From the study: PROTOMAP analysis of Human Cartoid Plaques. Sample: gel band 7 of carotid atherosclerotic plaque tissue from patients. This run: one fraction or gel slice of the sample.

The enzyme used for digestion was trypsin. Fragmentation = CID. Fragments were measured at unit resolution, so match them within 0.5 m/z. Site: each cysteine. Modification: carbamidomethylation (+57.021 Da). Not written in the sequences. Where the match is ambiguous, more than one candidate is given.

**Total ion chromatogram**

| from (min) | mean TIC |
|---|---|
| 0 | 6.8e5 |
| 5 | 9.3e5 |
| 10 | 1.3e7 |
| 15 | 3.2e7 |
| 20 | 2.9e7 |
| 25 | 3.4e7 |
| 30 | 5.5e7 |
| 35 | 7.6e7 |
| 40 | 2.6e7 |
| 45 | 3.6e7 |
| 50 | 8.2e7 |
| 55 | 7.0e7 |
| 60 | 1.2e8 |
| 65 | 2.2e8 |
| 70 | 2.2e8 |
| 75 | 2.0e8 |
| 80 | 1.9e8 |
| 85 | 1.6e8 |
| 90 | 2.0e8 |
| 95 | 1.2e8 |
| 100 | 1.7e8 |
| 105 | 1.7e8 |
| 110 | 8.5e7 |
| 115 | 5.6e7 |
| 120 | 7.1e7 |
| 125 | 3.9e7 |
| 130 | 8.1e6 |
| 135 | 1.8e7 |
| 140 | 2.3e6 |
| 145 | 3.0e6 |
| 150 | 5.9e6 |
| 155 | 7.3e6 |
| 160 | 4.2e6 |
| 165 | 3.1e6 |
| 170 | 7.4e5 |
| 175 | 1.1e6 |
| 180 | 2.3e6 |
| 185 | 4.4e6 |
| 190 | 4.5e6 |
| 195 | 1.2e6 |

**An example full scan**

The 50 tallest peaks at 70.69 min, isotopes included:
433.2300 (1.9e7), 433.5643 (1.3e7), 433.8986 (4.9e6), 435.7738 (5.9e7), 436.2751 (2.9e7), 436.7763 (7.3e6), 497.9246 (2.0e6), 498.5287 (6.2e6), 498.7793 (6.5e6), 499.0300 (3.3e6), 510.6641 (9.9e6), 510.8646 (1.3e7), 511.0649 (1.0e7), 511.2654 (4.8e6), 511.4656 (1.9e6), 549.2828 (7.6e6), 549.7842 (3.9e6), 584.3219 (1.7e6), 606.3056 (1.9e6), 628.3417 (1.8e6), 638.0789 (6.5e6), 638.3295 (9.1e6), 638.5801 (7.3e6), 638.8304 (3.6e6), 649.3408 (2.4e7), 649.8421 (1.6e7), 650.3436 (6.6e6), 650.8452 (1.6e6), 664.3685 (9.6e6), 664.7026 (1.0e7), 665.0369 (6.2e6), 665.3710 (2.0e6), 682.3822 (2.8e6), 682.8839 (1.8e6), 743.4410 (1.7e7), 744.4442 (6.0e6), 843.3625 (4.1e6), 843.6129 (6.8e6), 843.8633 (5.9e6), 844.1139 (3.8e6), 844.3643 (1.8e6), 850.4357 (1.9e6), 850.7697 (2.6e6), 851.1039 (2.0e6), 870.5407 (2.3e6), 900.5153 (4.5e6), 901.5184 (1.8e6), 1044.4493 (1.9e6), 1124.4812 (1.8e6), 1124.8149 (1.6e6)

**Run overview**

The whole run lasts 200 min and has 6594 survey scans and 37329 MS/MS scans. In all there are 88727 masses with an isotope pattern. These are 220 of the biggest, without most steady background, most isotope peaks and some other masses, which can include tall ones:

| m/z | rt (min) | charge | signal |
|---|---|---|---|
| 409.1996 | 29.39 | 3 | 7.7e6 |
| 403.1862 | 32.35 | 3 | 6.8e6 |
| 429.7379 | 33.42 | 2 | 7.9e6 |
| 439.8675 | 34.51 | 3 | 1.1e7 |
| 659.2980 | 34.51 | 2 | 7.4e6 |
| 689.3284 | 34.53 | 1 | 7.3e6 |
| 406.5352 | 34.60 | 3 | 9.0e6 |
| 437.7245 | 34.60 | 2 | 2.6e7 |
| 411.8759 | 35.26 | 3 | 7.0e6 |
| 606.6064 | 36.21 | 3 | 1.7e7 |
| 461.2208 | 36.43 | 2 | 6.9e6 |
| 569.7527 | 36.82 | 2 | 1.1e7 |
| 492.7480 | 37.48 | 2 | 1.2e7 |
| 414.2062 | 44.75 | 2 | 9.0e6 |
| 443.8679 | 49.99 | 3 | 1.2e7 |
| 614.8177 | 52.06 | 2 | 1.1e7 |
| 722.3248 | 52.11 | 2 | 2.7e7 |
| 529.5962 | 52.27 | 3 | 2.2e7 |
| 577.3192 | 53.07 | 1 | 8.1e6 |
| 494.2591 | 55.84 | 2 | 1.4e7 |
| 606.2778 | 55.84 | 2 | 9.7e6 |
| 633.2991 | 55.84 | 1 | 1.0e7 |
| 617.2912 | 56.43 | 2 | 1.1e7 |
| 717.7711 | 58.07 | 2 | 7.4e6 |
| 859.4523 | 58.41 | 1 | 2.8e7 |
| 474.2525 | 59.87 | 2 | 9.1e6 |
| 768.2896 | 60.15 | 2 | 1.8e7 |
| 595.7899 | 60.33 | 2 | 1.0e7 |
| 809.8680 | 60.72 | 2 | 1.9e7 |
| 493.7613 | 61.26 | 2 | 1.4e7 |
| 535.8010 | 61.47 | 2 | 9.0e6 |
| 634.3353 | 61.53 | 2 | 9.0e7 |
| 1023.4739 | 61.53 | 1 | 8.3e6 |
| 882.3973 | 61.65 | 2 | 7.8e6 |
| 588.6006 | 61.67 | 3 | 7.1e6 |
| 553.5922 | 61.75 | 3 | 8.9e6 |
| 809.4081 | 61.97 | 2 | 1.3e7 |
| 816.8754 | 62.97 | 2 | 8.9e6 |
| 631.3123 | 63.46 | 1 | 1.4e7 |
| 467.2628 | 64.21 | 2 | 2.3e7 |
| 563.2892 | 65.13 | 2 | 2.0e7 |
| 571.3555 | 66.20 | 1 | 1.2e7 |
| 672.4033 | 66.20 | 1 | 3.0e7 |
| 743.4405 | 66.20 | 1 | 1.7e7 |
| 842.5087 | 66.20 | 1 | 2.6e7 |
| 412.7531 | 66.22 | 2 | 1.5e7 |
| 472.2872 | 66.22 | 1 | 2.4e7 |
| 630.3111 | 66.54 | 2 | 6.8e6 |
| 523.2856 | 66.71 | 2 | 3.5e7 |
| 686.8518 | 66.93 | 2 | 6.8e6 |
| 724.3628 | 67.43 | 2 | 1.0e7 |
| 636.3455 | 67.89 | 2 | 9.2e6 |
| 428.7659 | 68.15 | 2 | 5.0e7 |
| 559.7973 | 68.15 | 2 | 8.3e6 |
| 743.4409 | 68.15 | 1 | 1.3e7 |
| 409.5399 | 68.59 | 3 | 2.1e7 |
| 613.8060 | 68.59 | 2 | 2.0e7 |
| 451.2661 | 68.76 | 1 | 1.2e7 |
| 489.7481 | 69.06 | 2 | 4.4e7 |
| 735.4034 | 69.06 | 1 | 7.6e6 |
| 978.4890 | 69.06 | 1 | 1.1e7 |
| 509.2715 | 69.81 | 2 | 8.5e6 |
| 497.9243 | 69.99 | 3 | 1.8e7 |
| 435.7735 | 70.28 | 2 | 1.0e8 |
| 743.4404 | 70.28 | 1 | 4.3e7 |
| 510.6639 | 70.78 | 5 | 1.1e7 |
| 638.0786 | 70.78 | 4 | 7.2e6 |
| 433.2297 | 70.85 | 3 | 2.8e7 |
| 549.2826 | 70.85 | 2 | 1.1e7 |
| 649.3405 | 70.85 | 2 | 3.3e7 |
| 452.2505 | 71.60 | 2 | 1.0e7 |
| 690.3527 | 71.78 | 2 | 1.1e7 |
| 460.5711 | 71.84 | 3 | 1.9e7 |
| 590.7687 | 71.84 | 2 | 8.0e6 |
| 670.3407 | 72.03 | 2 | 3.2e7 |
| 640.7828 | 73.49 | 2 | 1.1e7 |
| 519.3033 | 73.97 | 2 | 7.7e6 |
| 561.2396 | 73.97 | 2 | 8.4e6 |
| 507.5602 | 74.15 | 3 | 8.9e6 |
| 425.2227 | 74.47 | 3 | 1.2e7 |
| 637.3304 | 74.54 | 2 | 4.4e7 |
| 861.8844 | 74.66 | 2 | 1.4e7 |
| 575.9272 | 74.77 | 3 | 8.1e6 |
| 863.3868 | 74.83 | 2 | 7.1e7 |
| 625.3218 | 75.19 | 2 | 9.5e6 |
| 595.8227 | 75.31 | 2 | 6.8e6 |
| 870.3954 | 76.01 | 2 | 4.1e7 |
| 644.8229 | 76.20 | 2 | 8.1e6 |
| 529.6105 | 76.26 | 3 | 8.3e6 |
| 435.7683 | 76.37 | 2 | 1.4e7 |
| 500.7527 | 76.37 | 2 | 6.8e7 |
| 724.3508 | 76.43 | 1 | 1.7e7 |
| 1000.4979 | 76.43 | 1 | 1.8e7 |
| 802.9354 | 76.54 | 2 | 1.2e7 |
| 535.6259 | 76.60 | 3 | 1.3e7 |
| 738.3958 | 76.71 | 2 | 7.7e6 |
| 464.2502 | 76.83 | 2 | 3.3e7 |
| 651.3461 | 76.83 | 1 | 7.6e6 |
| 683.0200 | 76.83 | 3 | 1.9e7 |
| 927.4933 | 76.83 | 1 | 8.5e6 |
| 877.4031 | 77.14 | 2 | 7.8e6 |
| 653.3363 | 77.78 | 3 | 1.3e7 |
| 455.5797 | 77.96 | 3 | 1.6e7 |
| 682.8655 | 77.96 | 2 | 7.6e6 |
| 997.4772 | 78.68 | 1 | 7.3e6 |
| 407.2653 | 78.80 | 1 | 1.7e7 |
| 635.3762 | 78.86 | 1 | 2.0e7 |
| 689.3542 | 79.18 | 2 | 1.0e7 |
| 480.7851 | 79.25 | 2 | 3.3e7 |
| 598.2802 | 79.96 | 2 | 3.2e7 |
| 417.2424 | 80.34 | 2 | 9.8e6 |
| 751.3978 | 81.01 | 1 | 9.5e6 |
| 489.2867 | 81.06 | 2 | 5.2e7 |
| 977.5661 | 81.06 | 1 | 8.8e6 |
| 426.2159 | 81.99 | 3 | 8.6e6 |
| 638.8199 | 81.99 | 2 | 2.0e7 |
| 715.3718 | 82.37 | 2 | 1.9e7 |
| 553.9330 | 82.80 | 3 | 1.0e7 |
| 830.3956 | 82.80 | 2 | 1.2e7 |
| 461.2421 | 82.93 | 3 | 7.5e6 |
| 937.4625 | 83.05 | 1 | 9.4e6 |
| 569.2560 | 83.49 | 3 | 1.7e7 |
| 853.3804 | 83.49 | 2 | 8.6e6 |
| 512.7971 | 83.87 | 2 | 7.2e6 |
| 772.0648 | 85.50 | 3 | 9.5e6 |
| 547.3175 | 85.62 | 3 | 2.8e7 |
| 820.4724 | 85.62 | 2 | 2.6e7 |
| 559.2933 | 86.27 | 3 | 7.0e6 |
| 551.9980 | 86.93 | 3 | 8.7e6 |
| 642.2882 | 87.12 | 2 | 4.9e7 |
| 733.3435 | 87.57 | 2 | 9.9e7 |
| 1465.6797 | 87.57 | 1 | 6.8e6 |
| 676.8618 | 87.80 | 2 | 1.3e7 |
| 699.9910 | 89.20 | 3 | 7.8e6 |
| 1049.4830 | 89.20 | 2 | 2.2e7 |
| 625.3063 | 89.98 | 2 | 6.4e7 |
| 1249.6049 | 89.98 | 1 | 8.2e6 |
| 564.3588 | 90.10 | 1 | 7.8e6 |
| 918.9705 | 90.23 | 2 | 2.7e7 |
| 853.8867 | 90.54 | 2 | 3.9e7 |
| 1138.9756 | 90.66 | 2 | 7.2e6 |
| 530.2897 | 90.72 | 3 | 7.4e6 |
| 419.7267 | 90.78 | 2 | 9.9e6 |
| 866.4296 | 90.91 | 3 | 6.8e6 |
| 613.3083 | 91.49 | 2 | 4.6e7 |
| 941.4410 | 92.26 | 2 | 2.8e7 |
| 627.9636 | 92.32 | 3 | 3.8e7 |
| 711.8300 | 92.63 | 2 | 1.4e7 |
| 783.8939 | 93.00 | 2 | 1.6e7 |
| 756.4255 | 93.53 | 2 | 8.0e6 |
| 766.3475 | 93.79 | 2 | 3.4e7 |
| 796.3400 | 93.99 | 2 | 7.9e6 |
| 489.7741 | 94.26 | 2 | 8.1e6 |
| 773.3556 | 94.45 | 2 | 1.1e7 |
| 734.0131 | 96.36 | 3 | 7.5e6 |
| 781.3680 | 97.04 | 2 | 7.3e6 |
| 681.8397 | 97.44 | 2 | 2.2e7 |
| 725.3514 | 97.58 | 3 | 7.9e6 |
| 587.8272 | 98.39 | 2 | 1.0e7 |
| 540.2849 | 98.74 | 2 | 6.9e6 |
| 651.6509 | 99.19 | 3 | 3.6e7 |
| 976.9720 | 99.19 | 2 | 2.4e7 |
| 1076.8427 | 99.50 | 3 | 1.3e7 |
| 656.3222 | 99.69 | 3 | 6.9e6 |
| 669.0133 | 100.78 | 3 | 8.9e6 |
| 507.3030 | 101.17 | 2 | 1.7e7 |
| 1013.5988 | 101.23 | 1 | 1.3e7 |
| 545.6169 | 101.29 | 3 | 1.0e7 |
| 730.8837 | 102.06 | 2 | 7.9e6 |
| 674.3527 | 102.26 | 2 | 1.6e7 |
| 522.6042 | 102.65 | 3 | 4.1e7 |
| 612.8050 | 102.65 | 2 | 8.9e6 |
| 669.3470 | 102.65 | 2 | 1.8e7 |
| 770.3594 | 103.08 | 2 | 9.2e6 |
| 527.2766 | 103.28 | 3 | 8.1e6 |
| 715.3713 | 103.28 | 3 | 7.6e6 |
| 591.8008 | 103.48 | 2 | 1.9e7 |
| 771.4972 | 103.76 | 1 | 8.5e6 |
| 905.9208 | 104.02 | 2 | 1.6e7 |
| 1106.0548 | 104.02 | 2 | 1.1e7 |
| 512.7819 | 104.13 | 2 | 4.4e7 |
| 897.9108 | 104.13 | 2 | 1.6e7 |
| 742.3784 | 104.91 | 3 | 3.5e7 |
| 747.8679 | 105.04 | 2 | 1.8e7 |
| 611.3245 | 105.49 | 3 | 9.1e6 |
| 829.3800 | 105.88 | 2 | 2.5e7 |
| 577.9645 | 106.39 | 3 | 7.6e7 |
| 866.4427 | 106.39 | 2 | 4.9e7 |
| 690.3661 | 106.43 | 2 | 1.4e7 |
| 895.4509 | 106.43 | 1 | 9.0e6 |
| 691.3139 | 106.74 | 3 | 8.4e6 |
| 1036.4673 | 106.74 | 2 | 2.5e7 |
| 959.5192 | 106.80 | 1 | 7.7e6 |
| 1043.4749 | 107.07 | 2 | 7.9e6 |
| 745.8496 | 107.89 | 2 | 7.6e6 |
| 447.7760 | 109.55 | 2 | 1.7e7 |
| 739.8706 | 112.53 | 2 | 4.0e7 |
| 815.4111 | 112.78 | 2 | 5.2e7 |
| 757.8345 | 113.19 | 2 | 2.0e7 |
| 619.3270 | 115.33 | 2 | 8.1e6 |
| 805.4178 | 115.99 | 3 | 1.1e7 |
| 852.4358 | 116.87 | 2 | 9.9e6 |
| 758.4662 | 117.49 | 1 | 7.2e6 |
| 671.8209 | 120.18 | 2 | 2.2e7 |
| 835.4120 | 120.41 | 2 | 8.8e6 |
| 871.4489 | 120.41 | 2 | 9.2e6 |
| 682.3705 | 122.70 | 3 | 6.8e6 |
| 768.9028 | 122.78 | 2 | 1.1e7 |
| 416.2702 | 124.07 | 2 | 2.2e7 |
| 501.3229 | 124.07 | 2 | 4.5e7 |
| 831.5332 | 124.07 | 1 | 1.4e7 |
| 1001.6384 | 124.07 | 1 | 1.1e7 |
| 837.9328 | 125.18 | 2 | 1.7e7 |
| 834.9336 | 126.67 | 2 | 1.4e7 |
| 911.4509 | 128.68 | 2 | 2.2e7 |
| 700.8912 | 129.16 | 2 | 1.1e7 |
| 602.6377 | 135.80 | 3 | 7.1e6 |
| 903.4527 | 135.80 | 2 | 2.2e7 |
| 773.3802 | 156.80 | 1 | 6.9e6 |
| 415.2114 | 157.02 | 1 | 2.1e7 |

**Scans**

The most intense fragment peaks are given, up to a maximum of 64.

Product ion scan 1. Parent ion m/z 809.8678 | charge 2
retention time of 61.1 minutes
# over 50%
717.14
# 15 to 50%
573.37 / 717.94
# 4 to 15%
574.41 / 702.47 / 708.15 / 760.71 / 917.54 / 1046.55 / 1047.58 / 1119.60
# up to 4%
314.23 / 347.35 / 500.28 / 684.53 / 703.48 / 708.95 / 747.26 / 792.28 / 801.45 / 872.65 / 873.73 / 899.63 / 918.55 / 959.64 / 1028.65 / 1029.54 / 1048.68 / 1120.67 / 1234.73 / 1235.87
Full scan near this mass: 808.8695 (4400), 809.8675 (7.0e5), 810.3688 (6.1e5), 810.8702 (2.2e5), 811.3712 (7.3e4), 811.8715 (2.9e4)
Labelled peaks:
y3	347.35
y5	573.37
y6	702.47
y8	872.65
y9	959.64
y10	1119.60
y11	1234.73
y13^2+	717.14
y14^2+	760.71
b9	917.54
b10	1046.55
y13-H2O^2+	708.15
y5 M+1	574.41
y6 M+1	703.48
y8 M+1	873.73
b9 M+1	918.55
b10 M+1	1047.58
y10 M+1	1120.67
y11 M+1	1235.87
Sequences that fit:
1. VSPTDCSAVEPEAEK 99%
Protein: Histidine-rich glycoprotein (HRG, P04196)

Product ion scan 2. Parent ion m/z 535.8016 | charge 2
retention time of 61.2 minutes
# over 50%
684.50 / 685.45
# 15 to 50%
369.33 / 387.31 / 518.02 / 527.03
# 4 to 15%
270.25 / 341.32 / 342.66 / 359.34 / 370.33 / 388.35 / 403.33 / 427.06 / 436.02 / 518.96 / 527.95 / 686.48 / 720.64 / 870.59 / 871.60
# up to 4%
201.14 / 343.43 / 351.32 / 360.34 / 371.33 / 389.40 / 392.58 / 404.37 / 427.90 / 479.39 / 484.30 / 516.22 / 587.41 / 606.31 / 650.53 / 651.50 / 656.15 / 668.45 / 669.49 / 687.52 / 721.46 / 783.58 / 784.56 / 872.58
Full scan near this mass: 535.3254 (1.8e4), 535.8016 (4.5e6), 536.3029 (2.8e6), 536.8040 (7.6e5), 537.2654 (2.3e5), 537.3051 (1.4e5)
Labelled peaks:
y3	403.33
y6	684.50
y8	870.59
y8^2+	436.02
b2	201.14
b4	387.31
b7	668.45
y8-H2O^2+	427.06
b3-H2O	270.25
b4-H2O	369.33
a4	359.34
parent-H2O^2+	527.03
b4-H2O M+1	370.33
b4 M+1	388.35
y3 M+1	404.37
b7 M+1	669.49
Sequences that fit:
1. ISSVPAINNR 99%
Protein: Prolargin (PRELP, P51888)

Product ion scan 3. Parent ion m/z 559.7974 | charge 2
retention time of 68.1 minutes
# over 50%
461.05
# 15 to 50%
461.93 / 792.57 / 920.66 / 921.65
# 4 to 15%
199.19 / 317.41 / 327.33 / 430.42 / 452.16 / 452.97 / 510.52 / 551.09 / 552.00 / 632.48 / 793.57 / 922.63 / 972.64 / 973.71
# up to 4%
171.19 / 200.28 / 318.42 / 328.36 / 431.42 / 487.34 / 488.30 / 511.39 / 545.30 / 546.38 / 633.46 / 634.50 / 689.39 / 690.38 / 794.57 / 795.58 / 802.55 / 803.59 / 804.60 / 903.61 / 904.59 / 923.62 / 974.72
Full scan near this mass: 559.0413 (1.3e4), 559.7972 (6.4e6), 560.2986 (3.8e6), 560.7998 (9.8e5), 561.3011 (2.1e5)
Labelled peaks:
y3	317.41
y4	430.42
y5	545.30
y6	632.48
y7	792.57
y8	920.66
y8^2+	461.05
y9^2+	510.52
b2	199.19
b3	327.33
b4	487.34
b6	689.39
b7	802.55
b9	972.64
y8-NH3	903.61
a2	171.19
parent-H2O^2+	551.09
y4 M+1	431.42
b4 M+1	488.30
y6 M+1	633.46
b6 M+1	690.38
y7 M+1	793.57
b7 M+1	803.59
y8 M+1	921.65
b9 M+1	973.71
Sequences that fit:
1. VVQCSDLGLK 99%
Protein: Biglycan (BGN, P21810)

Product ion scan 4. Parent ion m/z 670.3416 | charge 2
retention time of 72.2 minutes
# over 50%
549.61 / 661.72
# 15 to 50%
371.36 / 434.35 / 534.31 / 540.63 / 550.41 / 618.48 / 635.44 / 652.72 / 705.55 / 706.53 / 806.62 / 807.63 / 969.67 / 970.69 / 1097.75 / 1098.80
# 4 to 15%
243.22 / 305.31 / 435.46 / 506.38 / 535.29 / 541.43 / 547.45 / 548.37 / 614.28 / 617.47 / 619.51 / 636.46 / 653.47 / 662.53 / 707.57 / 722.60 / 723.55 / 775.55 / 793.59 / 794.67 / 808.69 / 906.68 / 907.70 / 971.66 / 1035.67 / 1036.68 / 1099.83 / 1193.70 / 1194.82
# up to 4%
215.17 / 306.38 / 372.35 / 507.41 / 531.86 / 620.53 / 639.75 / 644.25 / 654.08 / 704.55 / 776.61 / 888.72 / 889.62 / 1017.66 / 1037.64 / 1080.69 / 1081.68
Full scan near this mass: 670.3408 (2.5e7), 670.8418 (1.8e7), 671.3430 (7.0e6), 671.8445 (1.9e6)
Labelled peaks:
y3	305.31
y4	434.35
y5	547.45
y7	705.55
y8	806.62
y9	969.67
y10	1097.75
y10^2+	549.61
b2	243.22
b3	371.36
b4	534.31
b5	635.44
b6	722.60
b7	793.59
b8	906.68
b9	1035.67
b11	1193.70
y10-NH3	1080.69
y10-H2O^2+	540.63
b5-H2O	617.47
b6-H2O	704.55
b7-H2O	775.55
b8-H2O	888.72
b8-NH3	889.62
b9-H2O	1017.66
a4	506.38
y6 or b5-NH3	618.48
parent-H2O^2+	661.72
b3 M+1	372.35
y4 M+1	435.46
b4 M+1	535.29
y5 M+1	548.37
y7 M+1	706.53
b7 M+1	794.67
y8 M+1	807.63
y9 M+1	970.69
b9 M+1	1036.68
y10-NH3 M+1	1081.68
y10 M+1	1098.80
b11 M+1	1194.82
Sequences that fit:
1. LEQYTSAIEGTK 99%
Protein: Caldesmon (CALD1, Q05682)

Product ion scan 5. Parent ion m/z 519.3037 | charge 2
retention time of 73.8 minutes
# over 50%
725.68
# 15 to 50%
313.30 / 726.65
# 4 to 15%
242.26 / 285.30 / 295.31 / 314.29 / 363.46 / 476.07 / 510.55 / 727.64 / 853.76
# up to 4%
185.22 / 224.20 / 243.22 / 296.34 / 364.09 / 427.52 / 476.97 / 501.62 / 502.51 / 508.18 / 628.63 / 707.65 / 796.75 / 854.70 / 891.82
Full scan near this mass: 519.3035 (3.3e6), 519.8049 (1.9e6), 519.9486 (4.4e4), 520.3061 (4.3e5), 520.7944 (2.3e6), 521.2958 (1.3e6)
Labelled peaks:
y7	725.68
y7^2+	363.46
y9	853.76
y10^2+	476.07
b2	185.22
b3	242.26
b4	313.30
b3-H2O	224.20
b4-H2O	295.31
a4	285.30
parent-H2O^2+	510.55
y7 M+1	726.65
y9 M+1	854.70
Sequences that fit:
1. SPGAPGPLTLK 99%
Protein: Zyxin (ZYX, Q15942)

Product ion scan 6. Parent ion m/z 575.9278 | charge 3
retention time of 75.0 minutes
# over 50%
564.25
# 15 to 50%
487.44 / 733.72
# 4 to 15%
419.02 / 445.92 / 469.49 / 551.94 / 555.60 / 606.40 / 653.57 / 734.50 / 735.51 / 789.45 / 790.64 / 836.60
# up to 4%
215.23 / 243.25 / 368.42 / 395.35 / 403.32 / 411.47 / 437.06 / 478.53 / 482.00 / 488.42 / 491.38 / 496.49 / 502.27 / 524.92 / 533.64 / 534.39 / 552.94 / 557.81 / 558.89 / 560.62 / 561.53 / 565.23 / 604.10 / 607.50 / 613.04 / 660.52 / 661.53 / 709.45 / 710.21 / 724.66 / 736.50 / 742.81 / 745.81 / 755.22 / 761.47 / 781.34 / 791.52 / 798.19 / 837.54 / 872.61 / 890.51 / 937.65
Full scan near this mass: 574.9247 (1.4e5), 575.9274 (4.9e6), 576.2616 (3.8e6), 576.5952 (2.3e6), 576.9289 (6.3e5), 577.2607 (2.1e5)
Labelled peaks:
y5	606.40
y6	735.51
y7	836.60
y7^2+	419.02
y8^2+	469.49
b2	243.25
b4	502.27
b6	660.52
b7	789.45
b8^2+	445.92
b9^2+	496.49
b14^2+	790.64
y13-H2O^2+	733.72
b9-H2O^2+	487.44
b10-H2O^2+	551.94
y5 M+1	607.50
b6 M+1	661.53
y6 M+1	736.50
y7 M+1	837.54
Sequences that fit:
1. IECVSAETTEDCIAK 99%
Protein: Serotransferrin (TF, P02787)

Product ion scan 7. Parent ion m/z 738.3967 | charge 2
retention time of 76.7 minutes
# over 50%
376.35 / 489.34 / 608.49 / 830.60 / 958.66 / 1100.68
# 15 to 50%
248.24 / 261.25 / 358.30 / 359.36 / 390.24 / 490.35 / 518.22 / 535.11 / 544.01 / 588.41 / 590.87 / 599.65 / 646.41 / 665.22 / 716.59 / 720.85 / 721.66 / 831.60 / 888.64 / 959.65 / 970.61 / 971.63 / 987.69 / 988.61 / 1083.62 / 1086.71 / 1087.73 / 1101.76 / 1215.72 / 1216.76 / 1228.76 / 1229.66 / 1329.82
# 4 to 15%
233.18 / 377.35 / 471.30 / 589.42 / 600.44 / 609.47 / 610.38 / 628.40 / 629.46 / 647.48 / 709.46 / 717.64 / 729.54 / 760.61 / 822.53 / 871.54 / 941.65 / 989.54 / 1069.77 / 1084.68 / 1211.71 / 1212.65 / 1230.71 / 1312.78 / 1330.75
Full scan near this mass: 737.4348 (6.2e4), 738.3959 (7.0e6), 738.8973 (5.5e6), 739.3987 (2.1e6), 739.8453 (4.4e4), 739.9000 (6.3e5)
Labelled peaks:
y2	248.24
y3	376.35
y4	489.34
y5	588.41
y6	716.59
y7	830.60
y8	958.66
y9	1086.71
y9^2+	544.01
y10	1215.72
y10^2+	608.49
y11^2+	665.22
b2	261.25
b3	390.24
b4	518.22
b5	646.41
b6	760.61
b7	888.64
b8	987.69
b9	1100.68
b10	1228.76
b11	1329.82
y3-H2O	358.30
y8-NH3	941.65
b5-H2O	628.40
b5-NH3	629.46
b7-NH3	871.54
b8-NH3	970.61
b9-NH3	1083.62
b10-NH3	1211.71
b11-NH3	1312.78
a2	233.18
parent-H2O^2+	729.54
y3 M+1	377.35
y5 M+1	589.42
b5 M+1	647.48
y6 M+1	717.64
y7 M+1	831.60
y8 M+1	959.65
b8-NH3 M+1	971.63
b8 M+1	988.61
b9-NH3 M+1	1084.68
y9 M+1	1087.73
b9 M+1	1101.76
y10 M+1	1216.76
b10 M+1	1229.66
b11 M+1	1330.75
Sequences that fit:
1. FLEQQNQVLQTK 99%
Protein: Keratin, type II cytoskeletal 1 (KRT1, P04264) (or a close relative), a common contaminant

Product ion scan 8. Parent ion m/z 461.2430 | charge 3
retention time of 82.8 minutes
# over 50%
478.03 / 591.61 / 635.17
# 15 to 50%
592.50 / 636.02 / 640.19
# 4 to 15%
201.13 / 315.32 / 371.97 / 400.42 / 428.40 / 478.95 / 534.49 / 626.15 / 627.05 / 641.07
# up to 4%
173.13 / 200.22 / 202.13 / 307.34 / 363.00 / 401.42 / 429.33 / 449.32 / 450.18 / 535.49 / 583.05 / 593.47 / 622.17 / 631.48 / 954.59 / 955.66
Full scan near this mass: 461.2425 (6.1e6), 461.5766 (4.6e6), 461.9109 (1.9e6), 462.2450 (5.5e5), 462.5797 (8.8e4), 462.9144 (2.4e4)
Labelled peaks:
y5^2+	371.97
y7	954.59
y7^2+	478.03
y8^2+	534.49
y9^2+	591.61
y10^2+	635.17
b2	201.13
b3	315.32
b4	428.40
b6	640.19
y10-H2O^2+	626.15
a2	173.13
a4	400.42
b6 M+1	641.07
y7 M+1	955.66
Sequences that fit:
1. ISNIPDEYFKR 99%
Protein: Lumican (LUM, P51884)

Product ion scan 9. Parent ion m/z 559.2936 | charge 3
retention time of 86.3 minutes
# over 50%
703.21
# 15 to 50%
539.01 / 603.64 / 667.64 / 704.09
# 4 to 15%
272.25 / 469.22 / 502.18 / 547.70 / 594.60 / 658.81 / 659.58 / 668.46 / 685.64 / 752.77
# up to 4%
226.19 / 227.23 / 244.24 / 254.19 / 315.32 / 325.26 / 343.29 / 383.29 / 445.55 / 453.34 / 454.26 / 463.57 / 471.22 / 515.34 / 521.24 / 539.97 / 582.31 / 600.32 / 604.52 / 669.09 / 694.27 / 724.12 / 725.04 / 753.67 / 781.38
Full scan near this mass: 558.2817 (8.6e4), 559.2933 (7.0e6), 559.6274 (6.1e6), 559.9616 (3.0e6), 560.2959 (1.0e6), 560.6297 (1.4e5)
Labelled peaks:
y10^2+	539.01
y11^2+	603.64
y12^2+	667.64
y13^2+	703.21
y13^3+	469.22
y14^3+	502.18
b3	272.25
b4	343.29
b5	471.22
y11-H2O^2+	594.60
b5-NH3	454.26
a3	244.24
y12-NH3^2+ or y12-H2O^2+	658.81
Sequences that fit:
1. N[Deamidated]GVAQEPVHLDSPAIK 65%
2. NGVAQ[Deamidated]EPVHLDSPAIK 15%
Positional isomers that this scan does not fully resolve.
Protein: Alpha-1B-glycoprotein (A1BG, P04217), if the peptide is right

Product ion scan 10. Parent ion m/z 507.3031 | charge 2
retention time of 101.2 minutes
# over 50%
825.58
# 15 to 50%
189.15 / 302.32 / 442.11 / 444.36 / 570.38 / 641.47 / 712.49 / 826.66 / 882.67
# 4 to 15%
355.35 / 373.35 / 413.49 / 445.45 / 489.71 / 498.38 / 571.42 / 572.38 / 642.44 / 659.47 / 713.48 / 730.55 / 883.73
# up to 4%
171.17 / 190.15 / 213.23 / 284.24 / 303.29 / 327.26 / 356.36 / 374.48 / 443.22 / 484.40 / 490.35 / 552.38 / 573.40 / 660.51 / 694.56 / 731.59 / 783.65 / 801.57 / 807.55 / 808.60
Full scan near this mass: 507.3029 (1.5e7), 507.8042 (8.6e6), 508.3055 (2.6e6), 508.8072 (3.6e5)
Labelled peaks:
y2	189.15
y3	302.32
y4	373.35
y5	444.36
y6	572.38
y7	659.47
y8	730.55
y9	801.57
b2	213.23
b4	355.35
b6	570.38
b7	641.47
b8	712.49
b9	825.58
b10	882.67
y2-H2O	171.17
b6-H2O	552.38
b8-H2O	694.56
b9-H2O	807.55
b9-NH3	808.60
parent-H2O^2+	498.38
b4 M+1	356.36
y4 M+1	374.48
y5 M+1	445.45
b6 M+1	571.42
y6 M+1	573.40
y7 M+1	660.51
y8 M+1	731.59
b9 M+1	826.66
b10 M+1	883.73
Sequences that fit:
1. LVAASQAALGL 99%
Protein: Albumin (ALB, P02768)

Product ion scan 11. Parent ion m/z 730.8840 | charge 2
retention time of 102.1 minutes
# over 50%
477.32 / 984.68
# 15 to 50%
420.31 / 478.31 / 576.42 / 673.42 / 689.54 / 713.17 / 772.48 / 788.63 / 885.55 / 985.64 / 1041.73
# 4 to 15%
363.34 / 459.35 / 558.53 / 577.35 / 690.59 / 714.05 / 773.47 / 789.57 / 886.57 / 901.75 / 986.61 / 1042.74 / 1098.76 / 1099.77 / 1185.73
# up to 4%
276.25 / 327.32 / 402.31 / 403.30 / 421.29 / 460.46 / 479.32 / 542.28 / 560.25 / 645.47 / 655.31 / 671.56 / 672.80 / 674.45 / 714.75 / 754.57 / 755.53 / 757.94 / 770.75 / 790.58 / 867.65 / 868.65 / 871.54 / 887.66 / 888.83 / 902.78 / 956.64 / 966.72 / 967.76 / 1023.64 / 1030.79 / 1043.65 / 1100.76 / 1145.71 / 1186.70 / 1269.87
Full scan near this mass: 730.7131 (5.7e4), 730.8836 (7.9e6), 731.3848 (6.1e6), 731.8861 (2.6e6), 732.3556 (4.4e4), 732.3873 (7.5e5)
Labelled peaks:
y2	276.25
y3	363.34
y4	420.31
y5	477.32
y6	576.42
y7	689.54
y8	788.63
y9	901.75
y11	1145.71
b5	560.25
b6	673.42
b7	772.48
b8	885.55
b9	984.68
b10	1041.73
b11	1098.76
b12	1185.73
y4-H2O	402.31
y5-H2O	459.35
y6-H2O	558.53
y7-H2O	671.56
b6-H2O	655.31
b7-H2O	754.57
b8-H2O	867.65
b9-H2O	966.72
b10-H2O	1023.64
a6	645.47
y4 M+1	421.29
y5-H2O M+1	460.46
y5 M+1	478.31
y6 M+1	577.35
b6 M+1	674.45
y7 M+1	690.59
b7-H2O M+1	755.53
b7 M+1	773.47
y8 M+1	789.57
b8-H2O M+1	868.65
b8 M+1	886.57
y9 M+1	902.78
b9-H2O M+1	967.76
b9 M+1	985.64
b10 M+1	1042.74
b11 M+1	1099.77
b12 M+1	1186.70
Sequences that fit:
1. SDIDEIVLVGGSTR 99%
Protein: Endoplasmic reticulum chaperone BiP (HSPA5, P11021)

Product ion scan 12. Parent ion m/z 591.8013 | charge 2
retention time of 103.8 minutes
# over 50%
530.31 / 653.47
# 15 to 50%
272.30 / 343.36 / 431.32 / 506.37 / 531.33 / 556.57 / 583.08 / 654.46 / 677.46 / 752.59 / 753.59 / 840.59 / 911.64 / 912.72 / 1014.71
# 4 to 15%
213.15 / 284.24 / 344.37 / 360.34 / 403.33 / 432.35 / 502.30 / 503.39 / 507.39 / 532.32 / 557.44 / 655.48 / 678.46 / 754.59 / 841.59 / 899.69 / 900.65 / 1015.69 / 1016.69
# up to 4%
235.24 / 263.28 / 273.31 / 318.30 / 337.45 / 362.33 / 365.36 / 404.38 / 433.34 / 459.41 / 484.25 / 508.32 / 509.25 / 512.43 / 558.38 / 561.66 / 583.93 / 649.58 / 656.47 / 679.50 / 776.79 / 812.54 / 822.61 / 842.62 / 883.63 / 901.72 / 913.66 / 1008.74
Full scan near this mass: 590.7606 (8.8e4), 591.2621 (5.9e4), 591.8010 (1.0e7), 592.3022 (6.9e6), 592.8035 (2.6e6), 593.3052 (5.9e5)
Labelled peaks:
y2	272.30
y3	343.36
y4	506.37
y5	653.47
y6	752.59
y7	899.69
y8	1014.71
y9^2+	556.57
b3	284.24
b4	431.32
b5	530.31
b6	677.46
b7	840.59
b8	911.64
b5-H2O	512.43
a4	403.33
a7	812.54
parent-H2O^2+	583.08
b4 M+1	432.35
y4 M+1	507.39
b5 M+1	531.33
y5 M+1	654.46
b6 M+1	678.46
y6 M+1	753.59
b7 M+1	841.59
y7 M+1	900.65
b8 M+1	912.72
Sequences that fit:
1. APDFVFYAPR 99%
Protein: Moesin (MSN, P26038) (or a close relative)

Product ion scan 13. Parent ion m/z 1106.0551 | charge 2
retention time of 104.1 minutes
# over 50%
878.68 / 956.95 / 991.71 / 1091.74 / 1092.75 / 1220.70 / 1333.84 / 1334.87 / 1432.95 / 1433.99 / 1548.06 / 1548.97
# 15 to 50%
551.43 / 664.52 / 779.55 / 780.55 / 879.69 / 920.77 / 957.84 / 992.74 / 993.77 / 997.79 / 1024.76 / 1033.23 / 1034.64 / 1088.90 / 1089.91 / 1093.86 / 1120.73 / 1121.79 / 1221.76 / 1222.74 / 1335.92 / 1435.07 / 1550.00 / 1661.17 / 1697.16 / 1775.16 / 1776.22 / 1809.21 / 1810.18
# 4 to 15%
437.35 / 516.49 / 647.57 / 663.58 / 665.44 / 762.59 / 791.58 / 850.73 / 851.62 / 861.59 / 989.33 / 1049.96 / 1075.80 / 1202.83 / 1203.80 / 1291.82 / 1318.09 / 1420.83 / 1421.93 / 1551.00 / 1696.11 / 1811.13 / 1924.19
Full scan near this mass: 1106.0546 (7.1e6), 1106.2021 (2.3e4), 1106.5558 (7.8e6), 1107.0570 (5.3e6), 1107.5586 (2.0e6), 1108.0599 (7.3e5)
Labelled peaks:
y5	516.49
y6	663.58
y7	791.58
y8	920.77
y9	1034.64
y10	1091.74
y11	1220.70
y12	1333.84
y13	1432.95
y14	1548.06
y15	1661.17
y16	1775.16
y17^2+	956.95
y19^2+	1049.96
b4	437.35
b5	551.43
b6	664.52
b7	779.55
b8	878.68
b9	991.71
b10	1120.73
b12	1291.82
b13	1420.83
b14	1548.97
b15	1696.11
b18^2+	997.79
b19^2+	1033.23
y11-H2O	1202.83
y11-NH3	1203.80
b6-NH3	647.57
b7-NH3	762.59
b8-NH3	861.59
b6 M+1	665.44
b7 M+1	780.55
b8 M+1	879.69
b9 M+1	992.74
y10 M+1	1092.75
y11 M+1	1221.76
y12 M+1	1334.87
b13 M+1	1421.93
y13 M+1	1433.99
b14 M+1	1550.00
y16 M+1	1776.22
Sequences that fit:
1. LGEHNIDVLEGNEQFINAAK 99%
Protein: Trypsin (P00761, Sus scrofa), a common contaminant

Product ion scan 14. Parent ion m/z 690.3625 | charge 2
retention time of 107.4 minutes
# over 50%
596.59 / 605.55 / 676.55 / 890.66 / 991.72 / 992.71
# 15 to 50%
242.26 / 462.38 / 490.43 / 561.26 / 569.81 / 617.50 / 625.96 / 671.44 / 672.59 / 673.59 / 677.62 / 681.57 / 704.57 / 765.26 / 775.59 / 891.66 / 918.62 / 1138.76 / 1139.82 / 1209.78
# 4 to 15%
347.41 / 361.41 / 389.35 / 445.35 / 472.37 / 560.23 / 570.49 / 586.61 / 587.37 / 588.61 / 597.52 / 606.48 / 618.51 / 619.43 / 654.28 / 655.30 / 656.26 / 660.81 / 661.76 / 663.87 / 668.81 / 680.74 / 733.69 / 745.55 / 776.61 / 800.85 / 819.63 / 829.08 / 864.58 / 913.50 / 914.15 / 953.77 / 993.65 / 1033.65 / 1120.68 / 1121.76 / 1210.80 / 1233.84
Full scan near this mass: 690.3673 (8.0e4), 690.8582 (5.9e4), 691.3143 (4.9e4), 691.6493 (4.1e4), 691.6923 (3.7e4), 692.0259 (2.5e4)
Labelled peaks:
y3	347.41
y4	462.38
y6	676.55
y7	775.59
y8	890.66
y9	991.72
y10	1138.76
y11	1209.78
b3	242.26
b4	389.35
b5	490.43
b7	704.57
b8	819.63
b9	918.62
b10	1033.65
b11	1120.68
b12	1233.84
y4-NH3	445.35
y11-H2O^2+	596.59
b5-H2O	472.37
b6-H2O	587.37
a4	361.41
b6 or y11^2+	605.55
parent-H2O^2+	681.57
y6 M+1	677.62
y7 M+1	776.61
y8 M+1	891.66
y9 M+1	992.71
y10 M+1	1139.82
y11 M+1	1210.80
Sequences that fit:
1. GLAFTDVDVDSIK 90%
Protein: Fibronectin (FN1, P02751)

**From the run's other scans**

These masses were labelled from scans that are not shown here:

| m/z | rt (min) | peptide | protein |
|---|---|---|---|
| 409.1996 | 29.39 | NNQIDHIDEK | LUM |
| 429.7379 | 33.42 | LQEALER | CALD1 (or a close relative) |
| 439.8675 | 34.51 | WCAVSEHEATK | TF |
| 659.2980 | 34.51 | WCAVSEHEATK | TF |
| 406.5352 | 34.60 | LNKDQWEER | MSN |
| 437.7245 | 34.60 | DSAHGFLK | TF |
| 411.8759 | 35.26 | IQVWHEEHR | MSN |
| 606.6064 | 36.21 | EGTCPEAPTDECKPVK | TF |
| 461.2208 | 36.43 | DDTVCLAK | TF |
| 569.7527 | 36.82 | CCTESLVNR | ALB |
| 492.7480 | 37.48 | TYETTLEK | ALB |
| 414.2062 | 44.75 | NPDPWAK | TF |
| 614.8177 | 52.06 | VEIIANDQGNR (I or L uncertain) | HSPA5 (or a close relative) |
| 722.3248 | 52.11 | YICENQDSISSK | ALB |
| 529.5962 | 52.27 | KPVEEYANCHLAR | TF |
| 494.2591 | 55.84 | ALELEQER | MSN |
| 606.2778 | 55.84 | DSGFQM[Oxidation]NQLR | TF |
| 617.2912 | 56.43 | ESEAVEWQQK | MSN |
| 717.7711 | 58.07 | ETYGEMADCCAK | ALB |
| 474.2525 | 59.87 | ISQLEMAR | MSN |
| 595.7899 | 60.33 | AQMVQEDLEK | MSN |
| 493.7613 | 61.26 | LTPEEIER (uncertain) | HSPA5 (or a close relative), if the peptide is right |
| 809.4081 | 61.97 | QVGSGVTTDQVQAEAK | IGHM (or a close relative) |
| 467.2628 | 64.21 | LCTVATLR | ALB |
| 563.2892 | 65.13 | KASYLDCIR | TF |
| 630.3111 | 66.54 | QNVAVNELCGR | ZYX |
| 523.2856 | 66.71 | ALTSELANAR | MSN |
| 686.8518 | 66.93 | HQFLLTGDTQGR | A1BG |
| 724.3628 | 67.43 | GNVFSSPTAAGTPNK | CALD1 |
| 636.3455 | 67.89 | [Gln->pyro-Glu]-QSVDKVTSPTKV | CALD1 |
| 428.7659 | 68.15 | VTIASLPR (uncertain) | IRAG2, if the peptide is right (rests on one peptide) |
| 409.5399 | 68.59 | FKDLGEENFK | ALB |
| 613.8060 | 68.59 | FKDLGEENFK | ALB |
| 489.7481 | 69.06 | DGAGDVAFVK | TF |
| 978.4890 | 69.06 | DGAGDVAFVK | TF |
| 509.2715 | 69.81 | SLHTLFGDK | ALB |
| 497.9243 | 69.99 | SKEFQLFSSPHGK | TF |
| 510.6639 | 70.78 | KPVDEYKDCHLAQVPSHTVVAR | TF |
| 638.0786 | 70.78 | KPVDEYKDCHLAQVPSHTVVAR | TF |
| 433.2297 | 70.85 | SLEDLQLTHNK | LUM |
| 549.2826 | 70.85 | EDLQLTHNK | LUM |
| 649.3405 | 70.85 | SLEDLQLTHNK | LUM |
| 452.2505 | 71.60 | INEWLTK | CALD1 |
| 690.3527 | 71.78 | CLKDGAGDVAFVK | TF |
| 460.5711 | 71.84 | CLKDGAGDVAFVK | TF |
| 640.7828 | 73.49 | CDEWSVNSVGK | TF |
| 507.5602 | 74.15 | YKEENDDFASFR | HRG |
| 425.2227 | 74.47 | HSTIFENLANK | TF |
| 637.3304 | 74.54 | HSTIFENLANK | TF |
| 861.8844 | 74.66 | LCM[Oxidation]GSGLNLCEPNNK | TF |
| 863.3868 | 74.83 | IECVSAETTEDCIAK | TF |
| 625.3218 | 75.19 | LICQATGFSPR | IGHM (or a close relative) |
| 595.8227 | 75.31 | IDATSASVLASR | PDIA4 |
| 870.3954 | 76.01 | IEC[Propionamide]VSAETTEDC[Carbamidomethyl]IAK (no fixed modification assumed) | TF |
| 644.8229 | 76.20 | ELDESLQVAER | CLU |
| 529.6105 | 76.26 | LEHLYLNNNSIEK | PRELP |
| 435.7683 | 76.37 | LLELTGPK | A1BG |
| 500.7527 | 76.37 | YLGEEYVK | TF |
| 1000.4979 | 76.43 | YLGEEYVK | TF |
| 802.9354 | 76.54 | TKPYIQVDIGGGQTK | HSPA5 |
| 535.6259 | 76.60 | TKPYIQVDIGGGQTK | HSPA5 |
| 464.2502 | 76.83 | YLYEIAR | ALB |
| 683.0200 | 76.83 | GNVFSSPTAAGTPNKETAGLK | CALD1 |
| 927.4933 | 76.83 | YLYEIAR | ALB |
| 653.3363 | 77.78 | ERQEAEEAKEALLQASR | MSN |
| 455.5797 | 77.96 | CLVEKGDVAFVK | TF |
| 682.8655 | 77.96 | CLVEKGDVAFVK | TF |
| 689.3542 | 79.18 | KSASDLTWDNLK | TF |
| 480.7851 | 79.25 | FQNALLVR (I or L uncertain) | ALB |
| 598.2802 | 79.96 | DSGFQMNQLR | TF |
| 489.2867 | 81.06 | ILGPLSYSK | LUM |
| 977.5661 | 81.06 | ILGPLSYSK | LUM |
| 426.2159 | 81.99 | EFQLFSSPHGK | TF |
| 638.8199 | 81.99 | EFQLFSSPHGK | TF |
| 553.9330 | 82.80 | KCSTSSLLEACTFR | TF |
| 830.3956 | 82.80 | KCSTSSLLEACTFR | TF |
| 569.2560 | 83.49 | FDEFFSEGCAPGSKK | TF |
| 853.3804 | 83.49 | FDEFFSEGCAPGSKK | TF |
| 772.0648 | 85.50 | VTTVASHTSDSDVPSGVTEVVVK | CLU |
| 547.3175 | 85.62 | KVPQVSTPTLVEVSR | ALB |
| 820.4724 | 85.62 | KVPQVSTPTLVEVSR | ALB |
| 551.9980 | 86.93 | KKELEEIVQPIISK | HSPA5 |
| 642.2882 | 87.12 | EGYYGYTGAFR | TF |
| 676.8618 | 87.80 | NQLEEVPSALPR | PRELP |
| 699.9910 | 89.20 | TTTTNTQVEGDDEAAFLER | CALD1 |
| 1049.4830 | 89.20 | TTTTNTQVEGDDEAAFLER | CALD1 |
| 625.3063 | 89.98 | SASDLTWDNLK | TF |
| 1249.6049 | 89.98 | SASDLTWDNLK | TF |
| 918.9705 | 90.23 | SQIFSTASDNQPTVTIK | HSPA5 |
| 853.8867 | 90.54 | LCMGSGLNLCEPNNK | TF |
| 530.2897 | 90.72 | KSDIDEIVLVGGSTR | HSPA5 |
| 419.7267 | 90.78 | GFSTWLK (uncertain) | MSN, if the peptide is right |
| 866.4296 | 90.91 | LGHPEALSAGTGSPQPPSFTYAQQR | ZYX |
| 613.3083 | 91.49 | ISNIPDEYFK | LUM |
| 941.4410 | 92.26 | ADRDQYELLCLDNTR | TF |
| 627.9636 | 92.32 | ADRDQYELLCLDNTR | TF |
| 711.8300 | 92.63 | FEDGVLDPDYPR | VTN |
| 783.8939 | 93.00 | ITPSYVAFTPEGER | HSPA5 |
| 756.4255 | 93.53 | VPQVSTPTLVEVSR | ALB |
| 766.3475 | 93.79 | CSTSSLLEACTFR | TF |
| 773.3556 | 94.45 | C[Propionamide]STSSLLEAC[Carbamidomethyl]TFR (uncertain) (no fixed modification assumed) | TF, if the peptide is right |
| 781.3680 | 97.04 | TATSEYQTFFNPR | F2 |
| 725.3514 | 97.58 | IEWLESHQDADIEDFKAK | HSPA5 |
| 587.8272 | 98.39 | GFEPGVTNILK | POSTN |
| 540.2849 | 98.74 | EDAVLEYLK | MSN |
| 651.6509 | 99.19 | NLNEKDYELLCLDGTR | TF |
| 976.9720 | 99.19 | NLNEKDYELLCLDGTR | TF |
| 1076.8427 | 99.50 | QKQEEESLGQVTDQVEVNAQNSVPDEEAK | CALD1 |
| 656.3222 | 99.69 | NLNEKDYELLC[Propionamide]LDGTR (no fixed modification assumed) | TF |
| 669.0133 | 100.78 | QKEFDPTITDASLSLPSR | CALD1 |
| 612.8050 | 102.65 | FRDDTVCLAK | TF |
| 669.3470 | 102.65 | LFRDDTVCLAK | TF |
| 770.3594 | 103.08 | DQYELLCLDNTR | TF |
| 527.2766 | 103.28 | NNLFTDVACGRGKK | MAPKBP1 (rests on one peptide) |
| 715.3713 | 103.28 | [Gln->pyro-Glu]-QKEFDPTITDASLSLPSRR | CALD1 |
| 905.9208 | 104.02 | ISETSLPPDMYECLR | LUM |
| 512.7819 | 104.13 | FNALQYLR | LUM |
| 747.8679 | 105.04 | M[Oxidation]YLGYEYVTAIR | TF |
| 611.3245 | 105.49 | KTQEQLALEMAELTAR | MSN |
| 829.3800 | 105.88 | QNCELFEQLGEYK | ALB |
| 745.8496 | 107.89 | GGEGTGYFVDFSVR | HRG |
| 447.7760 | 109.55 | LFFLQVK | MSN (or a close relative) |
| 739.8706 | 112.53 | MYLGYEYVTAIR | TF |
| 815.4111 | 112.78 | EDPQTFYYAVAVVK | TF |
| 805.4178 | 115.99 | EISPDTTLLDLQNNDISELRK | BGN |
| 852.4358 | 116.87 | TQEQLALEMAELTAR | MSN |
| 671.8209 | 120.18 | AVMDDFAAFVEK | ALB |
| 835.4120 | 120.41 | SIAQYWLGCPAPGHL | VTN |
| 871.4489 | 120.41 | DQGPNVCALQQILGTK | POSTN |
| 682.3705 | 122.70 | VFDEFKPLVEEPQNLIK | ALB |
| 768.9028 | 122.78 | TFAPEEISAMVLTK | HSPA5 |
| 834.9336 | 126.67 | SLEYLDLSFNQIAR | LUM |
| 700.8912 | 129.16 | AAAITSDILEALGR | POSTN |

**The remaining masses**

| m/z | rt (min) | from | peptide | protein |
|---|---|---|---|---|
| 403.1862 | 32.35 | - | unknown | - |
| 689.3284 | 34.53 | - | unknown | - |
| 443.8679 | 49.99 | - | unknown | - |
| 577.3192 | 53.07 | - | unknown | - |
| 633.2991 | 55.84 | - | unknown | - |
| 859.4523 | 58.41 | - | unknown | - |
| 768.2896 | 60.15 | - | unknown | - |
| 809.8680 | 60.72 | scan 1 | VSPTDCSAVEPEAEK | HRG |
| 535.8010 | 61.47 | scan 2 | ISSVPAINNR | PRELP |
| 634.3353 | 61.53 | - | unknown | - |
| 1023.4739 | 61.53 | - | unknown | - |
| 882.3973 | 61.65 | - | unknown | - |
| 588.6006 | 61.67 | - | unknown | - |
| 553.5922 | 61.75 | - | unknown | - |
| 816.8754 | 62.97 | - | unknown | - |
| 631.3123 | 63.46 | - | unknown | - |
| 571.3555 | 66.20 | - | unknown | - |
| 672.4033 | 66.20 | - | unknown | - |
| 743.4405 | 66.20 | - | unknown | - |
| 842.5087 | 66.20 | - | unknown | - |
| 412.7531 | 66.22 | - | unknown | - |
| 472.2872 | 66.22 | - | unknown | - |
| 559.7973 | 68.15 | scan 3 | VVQCSDLGLK | BGN |
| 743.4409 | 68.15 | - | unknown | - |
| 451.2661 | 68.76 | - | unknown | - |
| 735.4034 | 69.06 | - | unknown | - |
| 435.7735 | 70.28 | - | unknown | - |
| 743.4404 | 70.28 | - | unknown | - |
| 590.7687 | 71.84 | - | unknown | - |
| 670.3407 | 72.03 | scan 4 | LEQYTSAIEGTK | CALD1 |
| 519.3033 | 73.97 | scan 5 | SPGAPGPLTLK | ZYX |
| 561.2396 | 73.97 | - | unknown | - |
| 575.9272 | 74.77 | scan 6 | IECVSAETTEDCIAK | TF |
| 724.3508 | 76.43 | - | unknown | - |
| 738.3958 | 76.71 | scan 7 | FLEQQNQVLQTK | KRT1 (or a close relative), a contaminant |
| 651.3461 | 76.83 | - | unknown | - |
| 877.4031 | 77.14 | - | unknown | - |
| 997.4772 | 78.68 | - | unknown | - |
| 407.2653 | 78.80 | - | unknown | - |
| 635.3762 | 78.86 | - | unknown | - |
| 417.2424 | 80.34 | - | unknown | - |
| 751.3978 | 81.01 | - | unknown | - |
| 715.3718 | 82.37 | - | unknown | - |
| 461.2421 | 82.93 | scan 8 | ISNIPDEYFKR | LUM |
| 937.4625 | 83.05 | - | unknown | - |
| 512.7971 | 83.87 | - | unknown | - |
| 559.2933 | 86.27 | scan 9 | N[Deamidated]GVAQEPVHLDSPAIK (uncertain) | A1BG, if the peptide is right |
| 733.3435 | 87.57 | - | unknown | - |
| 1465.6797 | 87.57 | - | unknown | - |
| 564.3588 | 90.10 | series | likely an ethoxylated polymer, one of a series 44.026 Da apart in neutral mass | - |
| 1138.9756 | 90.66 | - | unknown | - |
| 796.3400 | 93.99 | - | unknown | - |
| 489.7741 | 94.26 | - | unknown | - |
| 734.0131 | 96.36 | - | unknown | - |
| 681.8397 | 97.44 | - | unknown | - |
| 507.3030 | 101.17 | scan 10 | LVAASQAALGL | ALB |
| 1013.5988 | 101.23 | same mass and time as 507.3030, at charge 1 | LVAASQAALGL | ALB |
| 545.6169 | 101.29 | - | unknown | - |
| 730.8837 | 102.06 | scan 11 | SDIDEIVLVGGSTR | HSPA5 |
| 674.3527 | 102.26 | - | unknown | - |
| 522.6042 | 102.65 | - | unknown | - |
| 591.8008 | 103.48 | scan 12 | APDFVFYAPR | MSN (or a close relative) |
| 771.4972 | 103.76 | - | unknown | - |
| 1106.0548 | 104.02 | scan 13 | LGEHNIDVLEGNEQFINAAK | Trypsin (P00761) of Sus scrofa, a contaminant |
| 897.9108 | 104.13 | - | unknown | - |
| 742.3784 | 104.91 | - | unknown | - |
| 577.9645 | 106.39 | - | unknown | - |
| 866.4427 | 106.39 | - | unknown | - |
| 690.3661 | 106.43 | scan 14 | GLAFTDVDVDSIK | FN1 |
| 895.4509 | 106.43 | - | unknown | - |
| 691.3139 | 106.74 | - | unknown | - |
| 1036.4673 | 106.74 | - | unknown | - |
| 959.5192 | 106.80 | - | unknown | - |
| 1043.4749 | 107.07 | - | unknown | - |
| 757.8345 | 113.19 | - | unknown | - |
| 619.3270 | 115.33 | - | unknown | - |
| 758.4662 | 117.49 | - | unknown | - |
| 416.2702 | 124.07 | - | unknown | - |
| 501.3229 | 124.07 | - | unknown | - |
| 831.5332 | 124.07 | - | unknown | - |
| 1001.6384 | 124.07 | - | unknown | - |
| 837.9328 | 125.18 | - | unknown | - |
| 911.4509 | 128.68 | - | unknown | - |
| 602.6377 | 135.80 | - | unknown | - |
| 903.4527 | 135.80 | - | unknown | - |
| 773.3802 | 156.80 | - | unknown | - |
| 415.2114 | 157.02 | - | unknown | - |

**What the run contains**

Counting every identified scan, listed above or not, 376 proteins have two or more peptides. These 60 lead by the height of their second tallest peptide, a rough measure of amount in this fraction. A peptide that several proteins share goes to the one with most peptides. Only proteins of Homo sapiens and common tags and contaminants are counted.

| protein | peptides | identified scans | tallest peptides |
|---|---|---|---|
| Serotransferrin (TF, P02787) | 112 | 1364 | 8.7e7 7.1e7 6.8e7 |
| Trypsin (P00761, Sus scrofa), a common contaminant | 13 | 124 | 7.4e7 5.2e7 1.9e7 |
| Lumican (LUM, P51884) | 25 | 249 | 5.2e7 4.6e7 4.4e7 |
| Albumin (ALB, P02768) | 71 | 751 | 5.0e7 3.3e7 3.3e7 |
| Moesin (MSN, P26038) | 72 | 470 | 3.5e7 2.9e7 2.1e7 |
| Endoplasmic reticulum chaperone BiP (HSPA5, P11021) | 58 | 479 | 2.7e7 2.6e7 2.3e7 |
| Caldesmon (CALD1, Q05682) | 61 | 337 | 3.2e7 2.2e7 2.1e7 |
| Vitronectin (VTN, P04004) | 20 | 110 | 1.6e7 1.4e7 8.8e6 |
| Periostin (POSTN, Q15063) | 61 | 288 | 2.0e7 1.1e7 1.0e7 |
| Alpha-1B-glycoprotein (A1BG, P04217) | 19 | 79 | 1.4e7 9.6e6 8.2e6 |
| Immunoglobulin heavy constant mu (IGHM, P01871) | 16 | 130 | 1.3e7 9.5e6 5.9e6 |
| Prolargin (PRELP, P51888) | 24 | 136 | 1.3e7 9.0e6 8.3e6 |
| Histidine-rich glycoprotein (HRG, P04196) | 23 | 118 | 1.9e7 8.9e6 7.6e6 |
| Biglycan (BGN, P21810) | 21 | 115 | 1.1e7 8.3e6 6.2e6 |
| Clusterin (CLU, P10909) | 21 | 74 | 9.5e6 8.1e6 4.7e6 |
| Protein disulfide-isomerase A4 (PDIA4, P13667) | 45 | 162 | 7.3e6 6.8e6 4.9e6 |
| Zyxin (ZYX, Q15942) | 21 | 123 | 7.7e6 6.8e6 6.8e6 |
| Fibromodulin (FMOD, Q06828) | 11 | 71 | 8.1e6 6.7e6 4.8e6 |
| Prothrombin (F2, P00734) | 37 | 164 | 7.3e6 6.6e6 6.4e6 |
| Myristoylated alanine-rich C-kinase substrate (MARCKS, P29966) | 10 | 59 | 5.6e6 5.2e6 3.6e6 |
| Keratin, type II cytoskeletal 1 (KRT1, P04264), a common contaminant | 38 | 186 | 7.7e6 5.0e6 4.7e6 |
| Hemopexin (HPX, P02790) | 14 | 53 | 5.3e6 4.8e6 3.4e6 |
| Complement C4-A (C4A, P0C0L4) | 42 | 122 | 5.2e6 4.5e6 4.1e6 |
| Inter-alpha-trypsin inhibitor heavy chain H1 (ITIH1, P19827) | 19 | 90 | 4.9e6 4.3e6 3.2e6 |
| Stress-70 protein, mitochondrial (HSPA9, P38646) | 33 | 150 | 5.3e6 4.0e6 3.8e6 |
| Versican core protein (VCAN, P13611) | 13 | 33 | 5.3e6 3.7e6 3.4e6 |
| Complement C3 (C3, P01024) | 69 | 179 | 3.9e6 3.3e6 2.2e6 |
| Heat shock 70 kDa protein 1A (HSPA1A, P0DMV8) | 14 | 37 | 3.8e6 3.0e6 7.2e5 |
| Galectin-3-binding protein (LGALS3BP, Q08380) | 11 | 32 | 4.0e6 3.0e6 2.6e6 |
| Decorin (DCN, P07585) | 11 | 39 | 4.6e6 2.9e6 1.4e6 |
| Collagen alpha-3(VI) chain (COL6A3, P12111) | 63 | 183 | 2.8e6 2.7e6 2.3e6 |
| Lipoma-preferred partner (LPP, Q93052) | 26 | 83 | 2.9e6 2.7e6 1.8e6 |
| Vitamin K-dependent protein S (PROS1, P07225) | 24 | 73 | 2.8e6 2.7e6 2.4e6 |
| Fibronectin (FN1, P02751) | 44 | 115 | 1.4e7 2.4e6 2.2e6 |
| Hematopoietic lineage cell-specific protein (HCLS1, P14317) | 22 | 89 | 2.9e6 2.4e6 1.7e6 |
| Vinculin (VCL, P18206) | 35 | 80 | 2.6e6 2.4e6 1.8e6 |
| Filamin-A (FLNA, P21333) | 72 | 156 | 2.7e6 2.2e6 2.1e6 |
| Keratin, type I cytoskeletal 10 (KRT10, P13645), a common contaminant | 27 | 92 | 3.7e6 2.2e6 1.5e6 |
| Coagulation factor XII (F12, P00748) | 10 | 23 | 2.3e6 2.1e6 1.6e6 |
| Tenascin (TNC, P24821) | 34 | 72 | 4.4e6 2.0e6 1.4e6 |
| Heat shock cognate 71 kDa protein (HSPA8, P11142) | 20 | 66 | 2.6e6 2.0e6 1.5e6 |
| Polyadenylate-binding protein 1 (PABPC1, P11940) | 24 | 62 | 2.5e6 2.0e6 1.8e6 |
| Apolipoprotein B-100 (APOB, P04114) | 83 | 159 | 2.0e6 1.9e6 1.5e6 |
| Prelamin-A/C (LMNA, P02545) | 36 | 107 | 2.1e6 1.9e6 1.6e6 |
| Alpha-actinin-4 (ACTN4, O43707) | 47 | 115 | 4.9e6 1.8e6 1.7e6 |
| EGF-containing fibulin-like extracellular matrix protein 1 (EFEMP1, Q12805) | 17 | 67 | 2.9e6 1.8e6 1.6e6 |
| Keratin, type I cytoskeletal 9 (KRT9, P35527), a common contaminant | 18 | 50 | 2.2e6 1.8e6 1.4e6 |
| Actin, cytoplasmic 2 (ACTG1, P63261) | 13 | 40 | 3.6e6 1.7e6 1.5e6 |
| Immunoglobulin heavy constant alpha 1 (IGHA1, P01876) | 8 | 26 | 2.0e6 1.7e6 1.6e6 |
| Peptidyl-prolyl cis-trans isomerase FKBP10 (FKBP10, Q96AY3) | 20 | 67 | 2.2e6 1.6e6 1.1e6 |
| Extracellular matrix protein 1 (ECM1, Q16610) | 18 | 52 | 2.0e6 1.6e6 1.6e6 |
| Immunoglobulin gamma-1 heavy chain (P0DOX5) | 10 | 25 | 2.2e6 1.6e6 1.2e6 |
| Fibulin-2 (FBLN2, P98095) | 20 | 75 | 2.6e6 1.5e6 1.2e6 |
| Src substrate cortactin (CTTN, Q14247) | 23 | 70 | 3.2e6 1.5e6 1.4e6 |
| Alpha-actinin-1 (ACTN1, P12814) | 24 | 65 | 1.6e6 1.4e6 1.2e6 |
| Isoform LCRMP-4 of Dihydropyrimidinase-related protein 3 (DPYSL3, Q14195-2) | 27 | 68 | 1.6e6 1.3e6 1.3e6 |
| NADH-ubiquinone oxidoreductase 75 kDa subunit, mitochondrial (NDUFS1, P28331) | 25 | 54 | 1.4e6 1.2e6 7.5e5 |
| BAG family molecular chaperone regulator 3 (BAG3, O95817) | 16 | 45 | 2.2e6 1.2e6 1.1e6 |
| Actin, aortic smooth muscle (ACTA2, P62736) (or a close relative) | 6 | 15 | 3.2e6 1.2e6 8.8e5 |
| Neuroblast differentiation-associated protein AHNAK (AHNAK, Q09666) | 108 | 168 | 1.3e6 1.1e6 8.7e5 |